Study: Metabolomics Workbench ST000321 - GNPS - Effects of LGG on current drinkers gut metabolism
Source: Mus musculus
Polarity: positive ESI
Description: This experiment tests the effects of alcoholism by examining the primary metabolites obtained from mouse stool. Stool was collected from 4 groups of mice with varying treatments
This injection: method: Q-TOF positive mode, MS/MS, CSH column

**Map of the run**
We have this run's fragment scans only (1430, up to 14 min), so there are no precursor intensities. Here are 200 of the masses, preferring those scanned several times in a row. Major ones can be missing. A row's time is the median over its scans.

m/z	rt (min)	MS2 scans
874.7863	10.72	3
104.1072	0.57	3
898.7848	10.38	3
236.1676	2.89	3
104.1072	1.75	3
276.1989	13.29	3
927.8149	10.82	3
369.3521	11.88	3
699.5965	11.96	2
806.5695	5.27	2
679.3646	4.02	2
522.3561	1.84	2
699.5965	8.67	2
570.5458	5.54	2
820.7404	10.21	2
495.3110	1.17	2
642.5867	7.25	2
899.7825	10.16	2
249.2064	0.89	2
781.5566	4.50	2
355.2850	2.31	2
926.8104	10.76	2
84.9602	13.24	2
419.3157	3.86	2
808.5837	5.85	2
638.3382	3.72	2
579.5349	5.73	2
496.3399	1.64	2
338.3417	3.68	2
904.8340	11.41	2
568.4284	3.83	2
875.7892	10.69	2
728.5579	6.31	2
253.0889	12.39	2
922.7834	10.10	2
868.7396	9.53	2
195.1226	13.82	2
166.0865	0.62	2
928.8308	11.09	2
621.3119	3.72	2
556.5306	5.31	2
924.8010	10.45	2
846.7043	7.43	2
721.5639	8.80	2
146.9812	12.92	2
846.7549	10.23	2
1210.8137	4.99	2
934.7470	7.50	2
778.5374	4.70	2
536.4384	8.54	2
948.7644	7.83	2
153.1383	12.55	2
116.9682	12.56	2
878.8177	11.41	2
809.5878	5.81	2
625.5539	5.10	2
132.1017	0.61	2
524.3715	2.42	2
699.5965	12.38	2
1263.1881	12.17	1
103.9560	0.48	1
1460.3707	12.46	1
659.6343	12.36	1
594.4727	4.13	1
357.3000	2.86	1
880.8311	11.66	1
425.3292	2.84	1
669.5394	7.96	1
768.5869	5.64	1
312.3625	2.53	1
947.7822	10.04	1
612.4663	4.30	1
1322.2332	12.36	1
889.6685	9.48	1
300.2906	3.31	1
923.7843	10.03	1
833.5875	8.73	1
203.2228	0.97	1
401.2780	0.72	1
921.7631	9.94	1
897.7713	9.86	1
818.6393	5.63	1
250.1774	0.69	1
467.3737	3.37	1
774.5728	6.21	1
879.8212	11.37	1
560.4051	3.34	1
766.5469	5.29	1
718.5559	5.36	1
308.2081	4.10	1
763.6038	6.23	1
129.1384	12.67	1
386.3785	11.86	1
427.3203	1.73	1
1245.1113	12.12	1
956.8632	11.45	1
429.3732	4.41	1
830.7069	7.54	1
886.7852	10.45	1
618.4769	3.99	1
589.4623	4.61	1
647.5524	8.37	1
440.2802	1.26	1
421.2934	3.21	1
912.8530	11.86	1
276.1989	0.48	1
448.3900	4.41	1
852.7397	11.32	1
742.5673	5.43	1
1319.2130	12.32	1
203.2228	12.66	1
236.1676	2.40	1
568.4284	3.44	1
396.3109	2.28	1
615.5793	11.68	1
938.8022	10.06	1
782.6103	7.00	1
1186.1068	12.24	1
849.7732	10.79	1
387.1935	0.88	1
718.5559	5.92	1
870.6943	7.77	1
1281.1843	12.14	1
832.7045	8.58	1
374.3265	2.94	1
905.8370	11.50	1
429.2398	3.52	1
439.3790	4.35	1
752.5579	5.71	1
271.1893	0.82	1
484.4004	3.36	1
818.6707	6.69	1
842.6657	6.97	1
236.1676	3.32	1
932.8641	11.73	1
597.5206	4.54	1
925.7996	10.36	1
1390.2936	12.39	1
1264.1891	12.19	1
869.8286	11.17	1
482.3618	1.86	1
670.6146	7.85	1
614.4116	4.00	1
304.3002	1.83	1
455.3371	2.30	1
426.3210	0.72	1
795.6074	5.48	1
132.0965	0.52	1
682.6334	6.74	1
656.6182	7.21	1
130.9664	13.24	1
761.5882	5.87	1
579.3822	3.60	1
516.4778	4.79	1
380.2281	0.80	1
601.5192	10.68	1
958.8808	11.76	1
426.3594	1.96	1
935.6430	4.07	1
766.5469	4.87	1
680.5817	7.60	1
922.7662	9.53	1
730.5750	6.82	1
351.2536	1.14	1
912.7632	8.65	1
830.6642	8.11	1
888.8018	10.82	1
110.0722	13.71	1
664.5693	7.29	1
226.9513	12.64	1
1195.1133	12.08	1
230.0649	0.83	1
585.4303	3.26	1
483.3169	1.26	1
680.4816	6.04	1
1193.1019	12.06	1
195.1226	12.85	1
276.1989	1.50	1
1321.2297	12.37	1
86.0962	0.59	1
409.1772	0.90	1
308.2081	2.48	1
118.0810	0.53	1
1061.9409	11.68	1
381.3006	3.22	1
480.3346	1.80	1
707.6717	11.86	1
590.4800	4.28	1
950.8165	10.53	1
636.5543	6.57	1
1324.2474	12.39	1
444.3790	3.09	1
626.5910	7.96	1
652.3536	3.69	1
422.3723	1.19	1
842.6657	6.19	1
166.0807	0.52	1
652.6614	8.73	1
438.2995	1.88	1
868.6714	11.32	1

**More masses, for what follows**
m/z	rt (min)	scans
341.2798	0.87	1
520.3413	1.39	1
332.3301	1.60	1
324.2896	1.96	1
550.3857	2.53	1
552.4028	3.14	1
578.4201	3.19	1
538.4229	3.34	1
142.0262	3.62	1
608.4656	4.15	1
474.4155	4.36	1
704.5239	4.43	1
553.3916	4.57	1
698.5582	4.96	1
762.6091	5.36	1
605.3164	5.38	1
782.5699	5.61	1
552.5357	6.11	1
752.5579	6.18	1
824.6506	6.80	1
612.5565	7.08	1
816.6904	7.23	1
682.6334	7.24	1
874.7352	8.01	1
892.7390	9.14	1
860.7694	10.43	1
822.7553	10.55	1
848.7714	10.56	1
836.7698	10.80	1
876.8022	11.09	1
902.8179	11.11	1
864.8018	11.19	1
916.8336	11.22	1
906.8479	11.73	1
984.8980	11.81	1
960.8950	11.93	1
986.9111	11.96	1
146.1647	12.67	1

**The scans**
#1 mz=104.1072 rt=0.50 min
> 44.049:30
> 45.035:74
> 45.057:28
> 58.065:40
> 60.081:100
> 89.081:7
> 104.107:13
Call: Level 2: Choline | C5H14NO | [M]+ | C[N+](C)(C)CCO.
Peak assignments:
44.049: C2H6N+
58.065: C3H8N+ dimethyliminium
60.081: C3H10N+ protonated trimethylamine
104.107: precursor

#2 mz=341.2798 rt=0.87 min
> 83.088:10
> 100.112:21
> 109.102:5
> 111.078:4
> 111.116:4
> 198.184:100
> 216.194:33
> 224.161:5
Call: Tentatively CUDA (internal standard), O=C(O)CCCCCCCCCCCNC(=O)NC1CCCCC1 or a related isomer (C19H36N2O3, [M+H]+). This scan alone may not settle the call.
Peak assignments:
100.112: C6H14N+
111.116: C8H15+
198.184: C12H24NO+
216.194: C12H26NO2+
Possible structures for C19H36N2O3 [M+H]+ (probability):
CUDA (internal standard), O=C(O)CCCCCCCCCCCNC(=O)NC1CCCCC1 36%
something else 64%

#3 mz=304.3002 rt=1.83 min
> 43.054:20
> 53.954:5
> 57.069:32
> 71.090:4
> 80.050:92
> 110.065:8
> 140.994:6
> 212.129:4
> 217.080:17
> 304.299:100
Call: Cetylpyridinium, CCCCCCCCCCCCCCCC[n+]1ccccc1 or a close isomer (C21H38N, [M]+). Likely class: Pyridines and derivatives.
Peak assignments:
43.054: C3H7+
57.069: C4H9+
80.050: C5H6N+
304.299: precursor

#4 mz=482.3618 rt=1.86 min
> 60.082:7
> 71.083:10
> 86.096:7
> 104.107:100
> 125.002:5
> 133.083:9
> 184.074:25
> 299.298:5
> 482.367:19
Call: C24H52NO6P, seen as [M+H]+: LPC O-16:0.
Peak assignments:
86.096: C5H12N+
104.107: C5H14NO+

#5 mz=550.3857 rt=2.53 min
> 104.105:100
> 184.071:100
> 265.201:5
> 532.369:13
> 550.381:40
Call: LPC 20:1, C28H56NO7P, [M+H]+; lysophosphatidylcholine by its class-specific fragments.
Peak assignments:
550.381: precursor

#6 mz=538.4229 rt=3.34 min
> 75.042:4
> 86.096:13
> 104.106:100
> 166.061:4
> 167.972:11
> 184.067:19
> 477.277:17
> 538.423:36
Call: Tentatively the lipid LPC O-20:0 (C28H60NO6P, [M+H]+). This scan alone may not settle the call.
Peak assignments:
86.096: C5H12N+
104.106: C5H14NO+
166.061: C5H13NO3P+
538.423: precursor

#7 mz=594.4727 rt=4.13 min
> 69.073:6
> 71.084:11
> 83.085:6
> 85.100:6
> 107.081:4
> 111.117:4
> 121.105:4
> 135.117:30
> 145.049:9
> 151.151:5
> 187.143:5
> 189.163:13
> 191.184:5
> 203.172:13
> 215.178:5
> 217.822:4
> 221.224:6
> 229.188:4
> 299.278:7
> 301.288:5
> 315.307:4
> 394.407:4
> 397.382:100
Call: Likely Daucosterol, CCC(CCC(C)C1CCC2C3CC=C4CC(OC5OC(CO)C(O)C(O)C5O)CCC4(C)C3CCC12C)C(C)C or a close isomer (C35H60O6, [M+NH4]+).
Peak assignments:
71.084: C5H11+
83.085: C6H11+
111.117: C8H15+
135.117: C10H15+
145.049: C6H9O4+
189.163: C14H21+
215.178: C16H23+
221.224: C16H29+
301.288: C22H37+
397.382: C29H49+
Possible structures for C35H60O6 [M+NH4]+ (probability):
Daucosterol, CCC(CCC(C)C1CCC2C3CC=C4CC(OC5OC(CO)C(O)C(O)C5O)CCC4(C)C3CCC12C)C(C)C 48%
CCC(CCC(C)C1CCC2C3CC=C4C(OC5OC(CO)C(O)C(O)C5O)CCCC4(C)C3CCC12C)C(C)C 3%
something else 49%

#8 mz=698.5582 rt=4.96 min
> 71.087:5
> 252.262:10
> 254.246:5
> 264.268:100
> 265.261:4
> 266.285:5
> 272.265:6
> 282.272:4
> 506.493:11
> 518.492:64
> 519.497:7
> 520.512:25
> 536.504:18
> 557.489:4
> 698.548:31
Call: [M+H]+ of HexCer 18:1;O2/16:1, C40H75NO8 (rule-based lipid annotation). Double-bond positions are not determined.
Peak assignments:
254.246: C16H32NO+
264.268: C18H34N+
506.493: C33H64NO2+
518.492: C34H64NO2+
557.489: C37H65O3+
698.548: precursor

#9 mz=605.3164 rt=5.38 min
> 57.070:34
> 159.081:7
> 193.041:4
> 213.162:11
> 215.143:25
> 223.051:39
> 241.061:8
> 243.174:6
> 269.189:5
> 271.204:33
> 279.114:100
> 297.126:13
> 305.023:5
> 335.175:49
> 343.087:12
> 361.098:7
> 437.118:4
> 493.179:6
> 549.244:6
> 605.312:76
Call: Likely Bis (2,4-di-tert-butylphenyl) pentaerythritol diphosphite, CC(C)(C)c1ccc(OP2OCC3(CO2)COP(Oc2ccc(C(C)(C)C)cc2C(C)(C)C)OC3)c(C(C)(C)C)c1 (C33H50O6P2, [M+H]+). Likely class: Benzene and substituted derivatives.
Peak assignments:
57.070: C4H9+ (*C(C)(C)C)
213.162: C16H21+
215.143: C15H19O+
223.051: C11H12O3P+
243.174: C17H23O+
269.189: C19H25O+
271.204: C19H27O+
279.114: C22H15+
297.126: C22H17O+
335.175: C19H28O3P+
605.312: precursor
Possible structures for C33H50O6P2 [M+H]+ (probability):
Bis (2,4-di-tert-butylphenyl) pentaerythritol diphosphite, CC(C)(C)c1ccc(OP2OCC3(CO2)COP(Oc2ccc(C(C)(C)C)cc2C(C)(C)C)OC3)c(C(C)(C)C)c1 75%
something else 25%

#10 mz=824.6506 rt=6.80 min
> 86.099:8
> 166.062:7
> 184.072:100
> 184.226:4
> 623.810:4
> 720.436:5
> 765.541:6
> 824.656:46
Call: Lipid: PC O-40:4 (C48H90NO7P, [M+H]+). Only the total of carbons and double bonds is known.
Peak assignments:
166.062: C5H13NO3P+
184.072: C5H15NO4P+
824.656: precursor

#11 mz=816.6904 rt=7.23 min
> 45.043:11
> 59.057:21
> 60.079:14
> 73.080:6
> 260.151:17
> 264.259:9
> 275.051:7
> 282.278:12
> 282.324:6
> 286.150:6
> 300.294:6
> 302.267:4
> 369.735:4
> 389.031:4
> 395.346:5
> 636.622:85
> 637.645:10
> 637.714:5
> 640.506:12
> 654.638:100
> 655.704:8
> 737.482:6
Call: Likely the lipid HexCer 41:0;O3 (C47H93NO9, [M+H]+).

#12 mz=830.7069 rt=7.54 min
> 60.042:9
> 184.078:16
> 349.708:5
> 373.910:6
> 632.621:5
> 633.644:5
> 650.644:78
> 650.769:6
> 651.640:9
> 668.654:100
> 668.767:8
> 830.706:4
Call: Likely the lipid HexCer 42:0;O3 (C48H95NO9, [M+H]+).
Peak assignments:
651.640: C46H83O+
668.654: C42H86NO4+
830.706: precursor

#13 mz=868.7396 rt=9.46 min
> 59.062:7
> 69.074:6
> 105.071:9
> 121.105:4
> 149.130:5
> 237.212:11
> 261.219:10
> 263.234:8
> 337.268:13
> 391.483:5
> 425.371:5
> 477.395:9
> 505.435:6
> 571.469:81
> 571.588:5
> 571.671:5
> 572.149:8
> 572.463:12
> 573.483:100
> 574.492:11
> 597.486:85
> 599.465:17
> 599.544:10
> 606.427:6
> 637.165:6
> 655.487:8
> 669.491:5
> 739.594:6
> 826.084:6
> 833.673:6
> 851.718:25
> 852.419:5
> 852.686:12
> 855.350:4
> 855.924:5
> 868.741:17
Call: [M+NH4]+ of TG 52:6, C55H94O6 (rule-based lipid annotation).
Peak assignments:
261.219: C18H29O+
571.469: C37H63O4+
572.463: C36H62NO4+
573.483: C37H65O4+
574.492: C37H66O4+•
597.486: C39H65O4+
599.465: C38H63O5+
868.741: precursor

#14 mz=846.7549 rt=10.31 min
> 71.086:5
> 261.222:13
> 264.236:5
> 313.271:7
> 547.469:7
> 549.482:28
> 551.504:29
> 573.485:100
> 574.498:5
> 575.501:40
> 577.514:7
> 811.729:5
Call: Lipid: TG 50:3 (C53H96O6, [M+NH4]+).
Peak assignments:
71.086: C5H11+
547.469: C35H63O4+
573.485: C37H65O4+
575.501: C37H67O4+

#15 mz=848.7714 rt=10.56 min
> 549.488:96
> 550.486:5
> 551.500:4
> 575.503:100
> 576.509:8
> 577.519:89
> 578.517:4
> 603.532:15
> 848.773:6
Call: triacylglycerol; TG 50:2; C53H98O6; [M+NH4]+. Sum composition; the individual chains are not resolved.
Peak assignments:
551.500: C35H67O4+
577.519: C37H69O4+
603.532: C39H71O4+
848.773: precursor

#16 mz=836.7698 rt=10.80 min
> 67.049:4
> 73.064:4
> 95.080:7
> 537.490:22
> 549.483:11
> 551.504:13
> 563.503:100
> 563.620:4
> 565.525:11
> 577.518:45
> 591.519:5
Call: triacylglycerol; TG 49:1; C52H98O6; [M+NH4]+.
Peak assignments:
73.064: C4H9O+
549.483: C35H65O4+
563.503: C36H67O4+
577.518: C37H69O4+

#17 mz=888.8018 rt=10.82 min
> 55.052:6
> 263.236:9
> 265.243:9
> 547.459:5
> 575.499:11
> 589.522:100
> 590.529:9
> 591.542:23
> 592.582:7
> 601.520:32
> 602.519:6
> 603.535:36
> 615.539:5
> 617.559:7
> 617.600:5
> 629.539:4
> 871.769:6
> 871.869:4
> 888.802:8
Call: triacylglycerol; TG 53:3; C56H102O6; [M+NH4]+.
Peak assignments:
263.236: C18H31O+
575.499: C37H67O4+
871.769: C56H103O6+
888.802: precursor

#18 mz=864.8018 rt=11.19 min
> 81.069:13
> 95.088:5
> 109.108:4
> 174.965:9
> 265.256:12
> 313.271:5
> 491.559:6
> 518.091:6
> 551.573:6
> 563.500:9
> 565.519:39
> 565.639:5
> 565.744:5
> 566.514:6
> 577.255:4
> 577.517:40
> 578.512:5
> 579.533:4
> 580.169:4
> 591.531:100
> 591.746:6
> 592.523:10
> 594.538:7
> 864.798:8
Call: [M+NH4]+ of TG 51:1, C54H102O6 (rule-based lipid annotation). Sum composition; the individual chains are not resolved.
Peak assignments:
81.069: C6H9+
551.573: C37H75O2+
563.500: C36H67O4+
577.517: C37H69O4+
578.512: C36H68NO4+
579.533: C37H71O4+
591.531: C38H71O4+
864.798: precursor

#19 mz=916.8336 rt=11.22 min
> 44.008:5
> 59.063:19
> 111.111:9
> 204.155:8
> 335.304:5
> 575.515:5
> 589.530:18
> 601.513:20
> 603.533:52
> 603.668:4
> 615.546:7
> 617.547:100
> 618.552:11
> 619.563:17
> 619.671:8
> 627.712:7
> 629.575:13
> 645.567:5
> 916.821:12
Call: triacylglycerol; TG 55:3; C58H106O6; [M+NH4]+.
Peak assignments:
603.533: C39H71O4+
617.547: C40H73O4+
619.563: C40H75O4+
619.671: C43H87O+
916.821: precursor

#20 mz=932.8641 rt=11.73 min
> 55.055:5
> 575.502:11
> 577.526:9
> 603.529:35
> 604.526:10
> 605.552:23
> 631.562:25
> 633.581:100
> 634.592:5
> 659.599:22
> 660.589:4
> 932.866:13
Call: Level 3: TG 56:2 | C59H110O6 | [M+NH4]+.
Peak assignments:
575.502: C37H67O4+
604.526: C38H70NO4+
631.562: C41H75O4+
633.581: C41H77O4+
660.589: C42H78NO4+
932.866: precursor

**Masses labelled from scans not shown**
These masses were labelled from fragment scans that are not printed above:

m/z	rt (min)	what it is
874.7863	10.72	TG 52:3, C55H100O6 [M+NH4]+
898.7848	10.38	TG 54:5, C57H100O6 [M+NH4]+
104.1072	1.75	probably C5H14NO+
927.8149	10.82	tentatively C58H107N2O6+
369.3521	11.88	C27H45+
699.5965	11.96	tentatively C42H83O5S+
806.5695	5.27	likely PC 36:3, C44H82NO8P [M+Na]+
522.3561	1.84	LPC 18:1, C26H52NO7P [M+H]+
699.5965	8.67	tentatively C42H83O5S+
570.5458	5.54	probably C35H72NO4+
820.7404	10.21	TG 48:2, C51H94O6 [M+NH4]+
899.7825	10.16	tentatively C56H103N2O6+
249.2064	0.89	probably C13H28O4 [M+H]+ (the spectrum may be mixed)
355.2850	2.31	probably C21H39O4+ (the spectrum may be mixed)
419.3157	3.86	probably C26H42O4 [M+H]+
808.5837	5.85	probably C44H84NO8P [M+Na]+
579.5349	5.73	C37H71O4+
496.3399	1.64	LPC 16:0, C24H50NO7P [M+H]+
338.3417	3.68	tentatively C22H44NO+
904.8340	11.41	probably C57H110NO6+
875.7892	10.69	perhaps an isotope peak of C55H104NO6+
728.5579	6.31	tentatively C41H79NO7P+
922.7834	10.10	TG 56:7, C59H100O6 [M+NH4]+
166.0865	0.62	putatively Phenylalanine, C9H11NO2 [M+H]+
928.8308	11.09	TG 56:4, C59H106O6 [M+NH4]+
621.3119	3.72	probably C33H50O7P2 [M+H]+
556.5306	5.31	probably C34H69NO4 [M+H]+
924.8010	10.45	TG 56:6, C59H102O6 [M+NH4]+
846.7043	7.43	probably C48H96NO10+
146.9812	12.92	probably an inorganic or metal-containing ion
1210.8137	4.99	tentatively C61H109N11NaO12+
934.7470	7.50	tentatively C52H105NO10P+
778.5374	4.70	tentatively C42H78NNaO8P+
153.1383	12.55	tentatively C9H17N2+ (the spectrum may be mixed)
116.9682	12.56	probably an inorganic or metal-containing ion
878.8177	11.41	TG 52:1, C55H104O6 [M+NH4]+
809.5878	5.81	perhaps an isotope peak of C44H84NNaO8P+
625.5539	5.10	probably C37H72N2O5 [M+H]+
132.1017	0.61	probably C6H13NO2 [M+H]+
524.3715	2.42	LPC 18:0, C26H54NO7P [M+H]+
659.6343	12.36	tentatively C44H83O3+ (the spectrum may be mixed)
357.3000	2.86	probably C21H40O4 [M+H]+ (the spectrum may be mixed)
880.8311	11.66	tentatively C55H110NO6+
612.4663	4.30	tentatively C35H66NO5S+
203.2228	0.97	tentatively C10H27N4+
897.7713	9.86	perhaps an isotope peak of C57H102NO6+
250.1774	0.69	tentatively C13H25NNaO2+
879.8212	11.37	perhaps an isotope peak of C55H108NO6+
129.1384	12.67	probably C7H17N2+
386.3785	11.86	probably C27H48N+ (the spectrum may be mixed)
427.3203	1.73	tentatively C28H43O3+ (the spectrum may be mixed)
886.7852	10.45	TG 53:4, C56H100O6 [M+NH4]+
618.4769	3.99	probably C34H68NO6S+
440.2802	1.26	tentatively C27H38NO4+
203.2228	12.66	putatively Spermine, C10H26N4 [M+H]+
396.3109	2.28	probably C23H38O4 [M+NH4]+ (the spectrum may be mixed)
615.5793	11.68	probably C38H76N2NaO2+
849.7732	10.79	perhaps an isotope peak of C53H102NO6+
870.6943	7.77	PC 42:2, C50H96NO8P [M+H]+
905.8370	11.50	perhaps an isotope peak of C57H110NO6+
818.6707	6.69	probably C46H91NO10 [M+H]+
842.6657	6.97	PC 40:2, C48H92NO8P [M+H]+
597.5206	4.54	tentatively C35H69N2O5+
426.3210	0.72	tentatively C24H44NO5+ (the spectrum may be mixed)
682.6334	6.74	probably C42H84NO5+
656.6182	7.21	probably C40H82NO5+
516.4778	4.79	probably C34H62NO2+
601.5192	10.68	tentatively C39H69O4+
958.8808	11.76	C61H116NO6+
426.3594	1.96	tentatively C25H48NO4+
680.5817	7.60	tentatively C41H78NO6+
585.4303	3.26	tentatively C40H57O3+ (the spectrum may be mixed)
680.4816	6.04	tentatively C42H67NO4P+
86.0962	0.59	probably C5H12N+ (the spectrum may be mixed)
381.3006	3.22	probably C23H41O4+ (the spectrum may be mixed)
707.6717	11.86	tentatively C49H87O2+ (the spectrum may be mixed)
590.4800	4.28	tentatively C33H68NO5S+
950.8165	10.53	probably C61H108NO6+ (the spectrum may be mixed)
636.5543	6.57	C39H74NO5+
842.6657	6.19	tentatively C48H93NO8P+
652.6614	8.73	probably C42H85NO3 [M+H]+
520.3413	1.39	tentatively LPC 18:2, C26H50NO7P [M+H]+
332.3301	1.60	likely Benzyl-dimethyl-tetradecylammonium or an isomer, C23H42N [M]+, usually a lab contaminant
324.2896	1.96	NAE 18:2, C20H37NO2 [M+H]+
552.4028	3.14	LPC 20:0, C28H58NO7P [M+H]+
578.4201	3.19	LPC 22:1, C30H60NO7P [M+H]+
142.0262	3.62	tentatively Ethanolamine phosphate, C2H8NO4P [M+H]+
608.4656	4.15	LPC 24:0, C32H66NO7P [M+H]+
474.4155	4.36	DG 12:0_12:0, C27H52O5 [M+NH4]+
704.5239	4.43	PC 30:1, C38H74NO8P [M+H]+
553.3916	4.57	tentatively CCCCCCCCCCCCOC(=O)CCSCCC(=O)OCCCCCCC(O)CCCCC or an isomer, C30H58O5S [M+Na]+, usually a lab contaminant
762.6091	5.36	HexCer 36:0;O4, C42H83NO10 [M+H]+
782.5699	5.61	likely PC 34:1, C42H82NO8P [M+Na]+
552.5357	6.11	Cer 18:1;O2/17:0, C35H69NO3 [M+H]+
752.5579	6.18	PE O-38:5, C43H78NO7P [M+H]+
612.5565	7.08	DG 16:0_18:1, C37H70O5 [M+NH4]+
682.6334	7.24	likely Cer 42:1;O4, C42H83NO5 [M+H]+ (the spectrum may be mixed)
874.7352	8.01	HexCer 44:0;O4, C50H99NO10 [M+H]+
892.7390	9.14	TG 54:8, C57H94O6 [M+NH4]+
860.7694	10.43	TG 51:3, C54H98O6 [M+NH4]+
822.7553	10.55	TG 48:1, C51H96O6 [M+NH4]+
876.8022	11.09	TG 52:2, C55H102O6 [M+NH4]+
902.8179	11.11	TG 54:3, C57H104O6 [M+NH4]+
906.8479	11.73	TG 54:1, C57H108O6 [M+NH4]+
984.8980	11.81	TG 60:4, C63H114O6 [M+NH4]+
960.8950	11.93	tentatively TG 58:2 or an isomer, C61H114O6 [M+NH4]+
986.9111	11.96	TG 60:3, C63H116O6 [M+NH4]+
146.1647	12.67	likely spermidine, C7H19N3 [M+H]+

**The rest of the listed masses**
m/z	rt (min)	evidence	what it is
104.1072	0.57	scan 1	putatively Choline, C5H14NO [M]+
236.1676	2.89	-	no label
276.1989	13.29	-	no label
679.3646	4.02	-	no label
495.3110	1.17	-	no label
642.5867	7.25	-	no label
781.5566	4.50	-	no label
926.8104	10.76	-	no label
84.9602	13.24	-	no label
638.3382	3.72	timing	probably [M+NH4]+ of the molecule that gives 621.3119 (C33H50O7P2)
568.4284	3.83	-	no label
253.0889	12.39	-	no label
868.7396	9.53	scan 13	TG 52:6, C55H94O6 [M+NH4]+
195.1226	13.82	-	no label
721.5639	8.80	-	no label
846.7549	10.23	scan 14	TG 50:3, C53H96O6 [M+NH4]+
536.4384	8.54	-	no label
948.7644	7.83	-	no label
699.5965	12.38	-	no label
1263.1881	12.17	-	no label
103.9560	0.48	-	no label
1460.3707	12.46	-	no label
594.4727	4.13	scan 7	likely Daucosterol or an isomer, C35H60O6 [M+NH4]+
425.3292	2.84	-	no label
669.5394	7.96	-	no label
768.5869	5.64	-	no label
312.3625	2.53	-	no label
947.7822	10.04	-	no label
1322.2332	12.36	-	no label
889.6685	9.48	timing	probably [M+K]+ of the molecule that gives 868.7396 (TG 52:6)
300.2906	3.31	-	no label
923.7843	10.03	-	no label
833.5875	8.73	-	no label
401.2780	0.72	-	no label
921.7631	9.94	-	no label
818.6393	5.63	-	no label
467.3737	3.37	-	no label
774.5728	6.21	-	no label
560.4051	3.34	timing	probably [M+Na]+ of the molecule that gives 538.4229 (tentatively LPC O-20:0)
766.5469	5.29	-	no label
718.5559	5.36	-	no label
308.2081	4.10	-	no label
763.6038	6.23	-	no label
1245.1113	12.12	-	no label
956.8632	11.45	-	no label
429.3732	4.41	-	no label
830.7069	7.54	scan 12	likely HexCer 42:0;O3, C48H95NO9 [M+H]+
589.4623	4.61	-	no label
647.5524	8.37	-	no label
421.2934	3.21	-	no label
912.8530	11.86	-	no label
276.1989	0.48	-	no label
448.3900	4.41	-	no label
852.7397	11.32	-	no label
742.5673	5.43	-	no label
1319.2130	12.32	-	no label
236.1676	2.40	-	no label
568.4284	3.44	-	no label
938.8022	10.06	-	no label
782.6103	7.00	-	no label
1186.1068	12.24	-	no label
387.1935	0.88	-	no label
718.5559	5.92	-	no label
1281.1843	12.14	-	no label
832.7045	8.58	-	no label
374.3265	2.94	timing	probably [M+NH4]+ of the molecule that gives 357.3000 (C21H40O4)
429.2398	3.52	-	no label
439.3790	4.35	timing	probably [M+H-H2O]+ of the molecule that gives 474.4155 (DG 12:0_12:0)
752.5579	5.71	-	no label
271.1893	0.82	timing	probably [M+Na]+ of the molecule that gives 249.2064 (C13H28O4)
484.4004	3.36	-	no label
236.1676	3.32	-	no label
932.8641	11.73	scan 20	TG 56:2, C59H110O6 [M+NH4]+
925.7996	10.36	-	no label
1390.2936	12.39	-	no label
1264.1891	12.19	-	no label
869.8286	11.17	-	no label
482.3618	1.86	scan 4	putatively LPC O-16:0, C24H52NO6P [M+H]+
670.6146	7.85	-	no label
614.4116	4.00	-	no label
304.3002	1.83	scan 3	Cetylpyridinium or an isomer, C21H38N [M]+, usually a lab contaminant
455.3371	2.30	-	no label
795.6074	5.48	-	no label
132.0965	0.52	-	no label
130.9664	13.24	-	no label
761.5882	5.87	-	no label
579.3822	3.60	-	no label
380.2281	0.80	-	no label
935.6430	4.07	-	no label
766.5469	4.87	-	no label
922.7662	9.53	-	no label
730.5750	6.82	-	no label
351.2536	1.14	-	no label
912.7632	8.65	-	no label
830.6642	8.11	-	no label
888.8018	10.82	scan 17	TG 53:3, C56H102O6 [M+NH4]+
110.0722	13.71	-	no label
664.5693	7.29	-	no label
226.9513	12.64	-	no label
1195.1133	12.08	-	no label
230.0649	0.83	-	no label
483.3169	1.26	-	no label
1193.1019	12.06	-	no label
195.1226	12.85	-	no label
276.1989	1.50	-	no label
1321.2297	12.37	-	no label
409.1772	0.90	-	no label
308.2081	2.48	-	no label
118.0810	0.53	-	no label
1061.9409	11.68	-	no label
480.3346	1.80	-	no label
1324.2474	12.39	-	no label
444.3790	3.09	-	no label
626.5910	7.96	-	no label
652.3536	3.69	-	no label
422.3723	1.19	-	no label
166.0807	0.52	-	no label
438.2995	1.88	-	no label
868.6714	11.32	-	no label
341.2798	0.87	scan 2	tentatively CUDA (internal standard) or an isomer, C19H36N2O3 [M+H]+, often an added standard
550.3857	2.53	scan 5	LPC 20:1, C28H56NO7P [M+H]+
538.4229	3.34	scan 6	tentatively LPC O-20:0, C28H60NO6P [M+H]+
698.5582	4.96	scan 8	HexCer 18:1;O2/16:1, C40H75NO8 [M+H]+
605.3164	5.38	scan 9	likely Bis (2,4-di-tert-butylphenyl) pentaerythritol diphosphite, C33H50O6P2 [M+H]+, usually a lab contaminant
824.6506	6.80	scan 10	PC O-40:4, C48H90NO7P [M+H]+
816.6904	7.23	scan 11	likely HexCer 41:0;O3, C47H93NO9 [M+H]+
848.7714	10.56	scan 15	TG 50:2, C53H98O6 [M+NH4]+
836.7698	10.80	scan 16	TG 49:1, C52H98O6 [M+NH4]+
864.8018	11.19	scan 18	TG 51:1, C54H102O6 [M+NH4]+
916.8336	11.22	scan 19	TG 55:3, C58H106O6 [M+NH4]+

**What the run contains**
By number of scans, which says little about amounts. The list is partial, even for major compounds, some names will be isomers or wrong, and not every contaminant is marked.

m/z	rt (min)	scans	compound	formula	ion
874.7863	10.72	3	TG 52:3	C55H100O6	[M+NH4]+
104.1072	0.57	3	putatively Choline	C5H14NO	[M]+
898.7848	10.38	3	TG 54:5	C57H100O6	[M+NH4]+
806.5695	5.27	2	likely PC 36:3	C44H82NO8P	[M+Na]+
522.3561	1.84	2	LPC 18:1	C26H52NO7P	[M+H]+
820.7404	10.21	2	TG 48:2	C51H94O6	[M+NH4]+
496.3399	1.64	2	LPC 16:0	C24H50NO7P	[M+H]+
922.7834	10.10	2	TG 56:7	C59H100O6	[M+NH4]+
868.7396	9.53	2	TG 52:6	C55H94O6	[M+NH4]+
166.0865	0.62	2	putatively Phenylalanine	C9H11NO2	[M+H]+
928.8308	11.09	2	TG 56:4	C59H106O6	[M+NH4]+
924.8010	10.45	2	TG 56:6	C59H102O6	[M+NH4]+
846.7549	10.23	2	TG 50:3	C53H96O6	[M+NH4]+
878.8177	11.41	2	TG 52:1	C55H104O6	[M+NH4]+
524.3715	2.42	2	LPC 18:0	C26H54NO7P	[M+H]+
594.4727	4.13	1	likely Daucosterol or an isomer	C35H60O6	[M+NH4]+
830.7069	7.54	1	likely HexCer 42:0;O3	C48H95NO9	[M+H]+
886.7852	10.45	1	TG 53:4	C56H100O6	[M+NH4]+
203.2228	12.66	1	putatively Spermine	C10H26N4	[M+H]+
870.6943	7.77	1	PC 42:2	C50H96NO8P	[M+H]+
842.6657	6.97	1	PC 40:2	C48H92NO8P	[M+H]+
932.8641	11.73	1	TG 56:2	C59H110O6	[M+NH4]+
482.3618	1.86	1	putatively LPC O-16:0	C24H52NO6P	[M+H]+
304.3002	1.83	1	Cetylpyridinium or an isomer, usually a lab contaminant	C21H38N	[M]+
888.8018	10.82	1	TG 53:3	C56H102O6	[M+NH4]+
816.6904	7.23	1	likely HexCer 41:0;O3	C47H93NO9	[M+H]+
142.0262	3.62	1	tentatively Ethanolamine phosphate	C2H8NO4P	[M+H]+
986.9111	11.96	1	TG 60:3	C63H116O6	[M+NH4]+
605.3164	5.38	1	likely Bis (2,4-di-tert-butylphenyl) pentaerythritol diphosphite, usually a lab contaminant	C33H50O6P2	[M+H]+
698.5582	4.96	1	HexCer 18:1;O2/16:1	C40H75NO8	[M+H]+
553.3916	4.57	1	tentatively CCCCCCCCCCCCOC(=O)CCSCCC(=O)OCCCCCCC(O)CCCCC or an isomer, usually a lab contaminant	C30H58O5S	[M+Na]+
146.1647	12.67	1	likely spermidine	C7H19N3	[M+H]+
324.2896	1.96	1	NAE 18:2	C20H37NO2	[M+H]+
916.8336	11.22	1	TG 55:3	C58H106O6	[M+NH4]+
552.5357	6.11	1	Cer 18:1;O2/17:0	C35H69NO3	[M+H]+
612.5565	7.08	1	DG 16:0_18:1	C37H70O5	[M+NH4]+
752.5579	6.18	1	PE O-38:5	C43H78NO7P	[M+H]+
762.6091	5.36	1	HexCer 36:0;O4	C42H83NO10	[M+H]+
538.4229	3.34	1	tentatively LPC O-20:0	C28H60NO6P	[M+H]+
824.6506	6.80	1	PC O-40:4	C48H90NO7P	[M+H]+
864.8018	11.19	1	TG 51:1	C54H102O6	[M+NH4]+
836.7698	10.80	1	TG 49:1	C52H98O6	[M+NH4]+
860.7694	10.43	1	TG 51:3	C54H98O6	[M+NH4]+
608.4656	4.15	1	LPC 24:0	C32H66NO7P	[M+H]+
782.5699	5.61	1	likely PC 34:1	C42H82NO8P	[M+Na]+
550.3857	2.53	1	LPC 20:1	C28H56NO7P	[M+H]+
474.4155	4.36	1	DG 12:0_12:0	C27H52O5	[M+NH4]+
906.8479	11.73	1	TG 54:1	C57H108O6	[M+NH4]+
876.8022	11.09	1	TG 52:2	C55H102O6	[M+NH4]+
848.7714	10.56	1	TG 50:2	C53H98O6	[M+NH4]+
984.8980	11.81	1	TG 60:4	C63H114O6	[M+NH4]+
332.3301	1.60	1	likely Benzyl-dimethyl-tetradecylammonium or an isomer, usually a lab contaminant	C23H42N	[M]+
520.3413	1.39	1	tentatively LPC 18:2	C26H50NO7P	[M+H]+
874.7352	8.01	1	HexCer 44:0;O4	C50H99NO10	[M+H]+
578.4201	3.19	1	LPC 22:1	C30H60NO7P	[M+H]+
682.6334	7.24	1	likely Cer 42:1;O4 (the spectrum may be mixed)	C42H83NO5	[M+H]+
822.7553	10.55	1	TG 48:1	C51H96O6	[M+NH4]+
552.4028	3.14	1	LPC 20:0	C28H58NO7P	[M+H]+
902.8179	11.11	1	TG 54:3	C57H104O6	[M+NH4]+
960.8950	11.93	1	tentatively TG 58:2 or an isomer	C61H114O6	[M+NH4]+
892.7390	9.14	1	TG 54:8	C57H94O6	[M+NH4]+
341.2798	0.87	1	tentatively CUDA (internal standard) or an isomer, often an added standard	C19H36N2O3	[M+H]+
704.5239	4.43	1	PC 30:1	C38H74NO8P	[M+H]+